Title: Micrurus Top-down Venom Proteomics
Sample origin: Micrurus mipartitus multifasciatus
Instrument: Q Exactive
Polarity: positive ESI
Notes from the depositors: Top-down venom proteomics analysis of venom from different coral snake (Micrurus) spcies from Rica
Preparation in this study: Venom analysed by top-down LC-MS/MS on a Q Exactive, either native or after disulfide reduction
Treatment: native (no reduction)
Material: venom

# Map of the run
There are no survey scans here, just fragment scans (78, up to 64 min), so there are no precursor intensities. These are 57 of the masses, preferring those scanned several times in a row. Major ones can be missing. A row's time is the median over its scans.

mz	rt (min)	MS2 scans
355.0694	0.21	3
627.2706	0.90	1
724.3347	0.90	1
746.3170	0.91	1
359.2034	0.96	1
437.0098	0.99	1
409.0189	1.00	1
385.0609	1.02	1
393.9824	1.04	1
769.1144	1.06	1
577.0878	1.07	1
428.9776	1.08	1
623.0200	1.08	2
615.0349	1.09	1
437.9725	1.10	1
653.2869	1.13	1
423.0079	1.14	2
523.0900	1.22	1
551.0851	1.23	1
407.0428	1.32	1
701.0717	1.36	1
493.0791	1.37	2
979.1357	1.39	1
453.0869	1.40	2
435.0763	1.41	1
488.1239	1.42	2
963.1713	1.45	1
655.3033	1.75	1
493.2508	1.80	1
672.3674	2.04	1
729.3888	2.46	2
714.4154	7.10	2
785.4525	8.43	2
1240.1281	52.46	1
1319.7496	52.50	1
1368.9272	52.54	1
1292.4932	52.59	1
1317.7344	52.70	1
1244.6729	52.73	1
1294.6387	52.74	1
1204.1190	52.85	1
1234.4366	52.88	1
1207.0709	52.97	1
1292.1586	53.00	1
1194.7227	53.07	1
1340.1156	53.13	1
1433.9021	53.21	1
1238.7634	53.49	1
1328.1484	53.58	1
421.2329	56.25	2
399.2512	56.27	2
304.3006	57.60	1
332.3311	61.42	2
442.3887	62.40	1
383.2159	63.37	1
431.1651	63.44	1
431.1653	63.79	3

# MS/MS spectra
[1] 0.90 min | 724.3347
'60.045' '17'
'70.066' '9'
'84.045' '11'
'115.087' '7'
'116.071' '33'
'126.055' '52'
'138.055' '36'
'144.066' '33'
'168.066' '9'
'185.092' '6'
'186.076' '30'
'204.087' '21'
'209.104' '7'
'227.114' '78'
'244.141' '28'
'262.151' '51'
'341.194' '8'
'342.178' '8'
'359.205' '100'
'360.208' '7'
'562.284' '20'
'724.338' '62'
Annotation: Likely formula C28H49N7O15 ([M+H]+, ion C28H50N7O15+). Estimated probability 0.94.
Peak formulas, by exact mass:
  m/z 60.045 C2H6NO+
  m/z 70.066 C4H8N+
  m/z 84.045 C4H6NO+
  m/z 115.087 C5H11N2O+
  m/z 116.071 C5H10NO2+
  m/z 126.055 C6H8NO2+
  m/z 138.055 C7H8NO2+
  m/z 144.066 C6H10NO3+
  m/z 168.066 C8H10NO3+
  m/z 185.092 C8H13N2O3+
  m/z 186.076 C8H12NO4+
  m/z 204.087 C8H14NO5+
  m/z 209.104 C9H13N4O2+
  m/z 227.114 C9H15N4O3+
  m/z 244.141 C9H18N5O3+
  m/z 262.151 C9H20N5O4+
  m/z 341.194 C14H25N6O4+
  m/z 342.178 C14H24N5O5+
  m/z 359.205 C14H27N6O5+
  m/z 562.284 C22H40N7O10+
  m/z 724.338 C28H50N7O15+ precursor

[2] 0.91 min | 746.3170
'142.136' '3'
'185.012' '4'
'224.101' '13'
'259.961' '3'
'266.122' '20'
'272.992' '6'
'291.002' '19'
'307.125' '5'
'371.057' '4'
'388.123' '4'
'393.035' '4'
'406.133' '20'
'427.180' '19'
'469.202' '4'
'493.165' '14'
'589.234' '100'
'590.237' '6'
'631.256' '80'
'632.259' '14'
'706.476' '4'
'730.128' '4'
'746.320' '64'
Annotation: Appears at about the same time as scan 1, and the two masses fit one molecule, C28H49N7O15, as [M+H]+ there and [M+Na]+ here. So this ion is probably C28H49N7NaO15+.
Peak formulas, by exact mass:
  m/z 224.101 C8H15N3NaO3+
  m/z 266.122 C9H17N5NaO3+
  m/z 307.125 C10H19N4O7+
  m/z 746.320 C28H49N7NaO15+ precursor

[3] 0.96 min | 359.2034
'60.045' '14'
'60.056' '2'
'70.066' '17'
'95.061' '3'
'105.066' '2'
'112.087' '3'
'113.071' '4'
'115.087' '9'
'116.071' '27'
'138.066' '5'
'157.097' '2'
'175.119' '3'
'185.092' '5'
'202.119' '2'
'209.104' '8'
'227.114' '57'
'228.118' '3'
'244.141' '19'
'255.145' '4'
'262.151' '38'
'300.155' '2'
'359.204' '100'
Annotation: Likely formula C14H26N6O5 ([M+H]+, ion C14H27N6O5+). Estimated probability 0.98.
Structure candidates for C14H26N6O5 [M+H]+, most likely first:
  Ser-Arg-Pro, NC(N)=NCCCC(NC(=O)C(N)CO)C(=O)N1CCCC1C(=O)O (0.48)
  something else (0.52)
Peak formulas, by exact mass:
  m/z 60.045 C2H6NO+
  m/z 70.066 C4H8N+
  m/z 95.061 C5H7N2+
  m/z 112.087 C5H10N3+
  m/z 113.071 C5H9N2O+
  m/z 115.087 C5H11N2O+
  m/z 116.071 C5H10NO2+
  m/z 138.066 C6H8N3O+
  m/z 157.097 C7H13N2O2+
  m/z 175.119 C6H15N4O2+
  m/z 185.092 C8H13N2O3+
  m/z 209.104 C9H13N4O2+
  m/z 227.114 C9H15N4O3+
  m/z 244.141 C9H18N5O3+
  m/z 255.145 C11H19N4O3+
  m/z 262.151 C9H20N5O4+ loss of C5H7NO
  m/z 300.155 C13H22N3O5+ loss of CH5N3
  m/z 359.204 C14H27N6O5+ precursor

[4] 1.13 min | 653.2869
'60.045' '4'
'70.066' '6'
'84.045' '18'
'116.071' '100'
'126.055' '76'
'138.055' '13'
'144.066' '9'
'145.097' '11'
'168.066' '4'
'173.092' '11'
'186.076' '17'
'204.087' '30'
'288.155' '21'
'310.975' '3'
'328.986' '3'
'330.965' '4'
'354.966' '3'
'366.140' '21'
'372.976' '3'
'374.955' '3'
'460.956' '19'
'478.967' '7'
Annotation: Likely formula C26H44N4O15 ([M+H]+, ion C26H45N4O15+). Estimated probability 0.95.
Structure candidates for C26H44N4O15 [M+H]+, most likely first:
  CC(=O)NC1C(OC(C)C(N)C(=O)NC(C)C(=O)N2CCCC2C(=O)O)OC(CO)C(O)C1OC1OC(CO)C(O)C(O)C1O (in silico) (0.18)
  something else (0.82)
Peak formulas, by exact mass:
  m/z 60.045 C2H6NO+
  m/z 70.066 C4H8N+
  m/z 84.045 C4H6NO+
  m/z 116.071 C5H10NO2+
  m/z 126.055 C6H8NO2+
  m/z 138.055 C7H8NO2+
  m/z 144.066 C6H10NO3+
  m/z 145.097 C6H13N2O2+
  m/z 173.092 C7H13N2O3+
  m/z 186.076 C8H12NO4+
  m/z 204.087 C8H14NO5+
  m/z 288.155 C12H22N3O5+
  m/z 330.965 C4H3N4O14+
  m/z 366.140 C14H24NO10+

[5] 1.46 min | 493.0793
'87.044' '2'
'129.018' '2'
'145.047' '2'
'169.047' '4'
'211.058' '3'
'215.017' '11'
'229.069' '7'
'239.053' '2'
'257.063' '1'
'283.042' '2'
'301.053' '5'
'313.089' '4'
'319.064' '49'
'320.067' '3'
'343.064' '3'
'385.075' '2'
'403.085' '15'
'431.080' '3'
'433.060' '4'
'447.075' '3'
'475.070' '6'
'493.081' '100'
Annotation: Likely formula C16H22O16 ([M+Na]+, ion C16H22NaO16+). Estimated probability 0.99. Class: Carboxylic acids and derivatives.
Structure candidates for C16H22O16 [M+Na]+, most likely first:
  O=C(O)CC(O)(CC(=O)OCC(O)C(O)COC(=O)CC(O)(CC(=O)O)C(=O)O)C(=O)O (in silico) (0.18)
  O=C(O)CC(O)(CC(=O)OCC(O)C(CO)OC(=O)CC(O)(CC(=O)O)C(=O)O)C(=O)O (in silico) (0.03)
  something else (0.79)
Peak formulas, by exact mass:
  m/z 87.044 C4H7O2+
  m/z 145.047 C4H10NaO4+
  m/z 169.047 C6H10NaO4+
  m/z 211.058 C8H12NaO5+
  m/z 215.017 C6H8NaO7+
  m/z 229.069 C8H14NaO6+
  m/z 239.053 C9H12NaO6+
  m/z 301.053 C10H14NaO9+
  m/z 313.089 C12H18NaO8+
  m/z 319.064 C10H16NaO10+
  m/z 343.064 C12H16NaO10+
  m/z 403.085 C14H20NaO12+ loss of C2H2O4
  m/z 431.080 C15H20NaO13+ loss of CH2O3
  m/z 433.060 C14H18NaO14+ loss of C2H4O2
  m/z 447.075 C15H20NaO14+ loss of CH2O2
  m/z 475.070 C16H20NaO15+ loss of H2O
  m/z 493.081 C16H22NaO16+ precursor

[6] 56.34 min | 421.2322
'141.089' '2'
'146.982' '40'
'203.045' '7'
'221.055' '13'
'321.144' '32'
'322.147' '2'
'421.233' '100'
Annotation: Likely formula C18H39O7P ([M+Na]+, ion C18H39NaO7P+). Estimated probability 1.00. Class: Organic phosphoric acids and derivatives.
Structure candidates for C18H39O7P [M+Na]+, most likely first:
  Tri(butoxyethyl)phosphate, CCCCOCCOP(=O)(OCCOCCCC)OCCOCCCC (0.17)
  something else (0.83)
Peak formulas, by exact mass:
  m/z 141.089 C6H14NaO2+
  m/z 146.982 C2H5NaO4P+
  m/z 203.045 C6H13NaO4P+
  m/z 221.055 C6H15NaO5P+
  m/z 321.144 C12H27NaO6P+
  m/z 421.233 C18H39NaO7P+ precursor

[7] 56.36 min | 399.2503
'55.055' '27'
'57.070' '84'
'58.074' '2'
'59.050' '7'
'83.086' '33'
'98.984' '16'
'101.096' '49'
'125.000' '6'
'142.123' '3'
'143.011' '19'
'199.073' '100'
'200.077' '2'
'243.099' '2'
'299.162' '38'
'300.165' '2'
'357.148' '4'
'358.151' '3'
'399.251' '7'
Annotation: Elutes with scan 6, and the two masses fit one molecule, C18H39O7P, as [M+Na]+ there and [M+H]+ here. [M+H]+ of C18H39O7P: Tri(butoxyethyl)phosphate, CCCCOCCOP(=O)(OCCOCCCC)OCCOCCCC. Estimated probability 0.97.
Structure candidates for C18H39O7P [M+H]+, most likely first:
  Tri(butoxyethyl)phosphate, CCCCOCCOP(=O)(OCCOCCCC)OCCOCCCC (0.97)
  something else (0.03)
Peak formulas, by exact mass:
  m/z 55.055 C4H7+
  m/z 57.070 C4H9+ from *CCCC
  m/z 59.050 C3H7O+
  m/z 83.086 C6H11+
  m/z 98.984 H4O4P+
  m/z 101.096 C6H13O+ from *CCOCCCC
  m/z 125.000 C2H6O4P+
  m/z 143.011 C2H8O5P+
  m/z 199.073 C6H16O5P+
  m/z 299.162 C12H28O6P+ from *OP(=O)(OCCOCCCC)OCCOCCCC
  m/z 399.251 C18H40O7P+ precursor

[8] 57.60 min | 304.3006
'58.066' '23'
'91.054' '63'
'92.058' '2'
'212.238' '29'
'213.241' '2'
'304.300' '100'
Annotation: [M]+ of C21H38N: Benzododecinium, CCCCCCCCCCCC[N+](C)(C)Cc1ccccc1, or an isomer much like it. Estimated probability 0.97.
Peak formulas, by exact mass:
  m/z 58.066 C3H8N+
  m/z 91.054 C7H7+
  m/z 212.238 C14H30N+ loss of C7H8
  m/z 304.300 C21H38N+ precursor

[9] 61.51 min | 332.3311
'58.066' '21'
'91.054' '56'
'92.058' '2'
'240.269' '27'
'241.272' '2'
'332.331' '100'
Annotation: [M]+ of C23H42N: Benzyl-dimethyl-tetradecylammonium, CCCCCCCCCCCCCC[N+](C)(C)Cc1ccccc1, or an isomer much like it. Estimated probability 0.97.
Peak formulas, by exact mass:
  m/z 58.066 C3H8N+
  m/z 91.054 C7H7+
  m/z 240.269 C16H34N+ loss of C7H8
  m/z 332.331 C23H42N+ precursor

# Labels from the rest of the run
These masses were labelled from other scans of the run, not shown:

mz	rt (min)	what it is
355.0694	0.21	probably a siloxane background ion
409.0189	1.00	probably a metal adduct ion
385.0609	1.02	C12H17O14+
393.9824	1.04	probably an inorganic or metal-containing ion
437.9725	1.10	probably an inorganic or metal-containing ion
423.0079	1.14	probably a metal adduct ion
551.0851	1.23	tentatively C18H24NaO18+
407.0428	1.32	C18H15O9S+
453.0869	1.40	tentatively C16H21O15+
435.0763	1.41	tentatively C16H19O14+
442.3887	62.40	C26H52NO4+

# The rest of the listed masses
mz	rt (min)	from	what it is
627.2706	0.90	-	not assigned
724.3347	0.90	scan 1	probably C28H49N7O15 [M+H]+
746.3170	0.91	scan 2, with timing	probably [M+Na]+ of the molecule that gives 724.3347 (C28H49N7O15)
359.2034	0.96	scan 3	probably C14H26N6O5 [M+H]+
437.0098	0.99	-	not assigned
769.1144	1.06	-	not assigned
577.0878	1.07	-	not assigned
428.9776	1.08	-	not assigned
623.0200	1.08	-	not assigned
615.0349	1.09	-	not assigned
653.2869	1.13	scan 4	probably C26H44N4O15 [M+H]+
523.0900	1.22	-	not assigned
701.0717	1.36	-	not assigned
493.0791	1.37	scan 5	probably C16H22O16 [M+Na]+
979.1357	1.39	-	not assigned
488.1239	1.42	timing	probably [M+NH4]+ of the molecule that gives 493.0791 (C16H22O16)
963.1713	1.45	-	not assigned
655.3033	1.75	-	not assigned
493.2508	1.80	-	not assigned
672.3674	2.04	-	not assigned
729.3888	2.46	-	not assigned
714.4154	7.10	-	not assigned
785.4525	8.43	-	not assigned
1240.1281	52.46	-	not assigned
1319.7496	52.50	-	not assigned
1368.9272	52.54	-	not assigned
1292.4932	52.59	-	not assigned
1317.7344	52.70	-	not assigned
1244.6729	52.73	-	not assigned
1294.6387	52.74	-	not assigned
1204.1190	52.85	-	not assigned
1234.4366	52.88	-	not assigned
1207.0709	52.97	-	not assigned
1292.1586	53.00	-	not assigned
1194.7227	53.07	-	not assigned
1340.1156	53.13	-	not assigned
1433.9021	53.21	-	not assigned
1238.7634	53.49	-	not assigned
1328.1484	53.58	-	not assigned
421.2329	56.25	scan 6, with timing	probably [M+Na]+ of the molecule that gives 399.2512 (Tri(butoxyethyl)phosphate), usually a lab contaminant
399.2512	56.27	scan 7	Tri(butoxyethyl)phosphate, C18H39O7P [M+H]+, usually a lab contaminant
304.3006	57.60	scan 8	Benzododecinium or an isomer, C21H38N [M]+, usually a lab contaminant
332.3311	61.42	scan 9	Benzyl-dimethyl-tetradecylammonium or an isomer, C23H42N [M]+, usually a lab contaminant
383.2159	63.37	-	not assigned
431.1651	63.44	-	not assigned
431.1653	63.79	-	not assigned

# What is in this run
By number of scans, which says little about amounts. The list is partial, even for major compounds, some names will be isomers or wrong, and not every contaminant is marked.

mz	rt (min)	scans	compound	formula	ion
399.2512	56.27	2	Tri(butoxyethyl)phosphate, usually a lab contaminant	C18H39O7P	[M+H]+
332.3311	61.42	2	Benzyl-dimethyl-tetradecylammonium or an isomer, usually a lab contaminant	C23H42N	[M]+
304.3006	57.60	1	Benzododecinium or an isomer, usually a lab contaminant	C21H38N	[M]+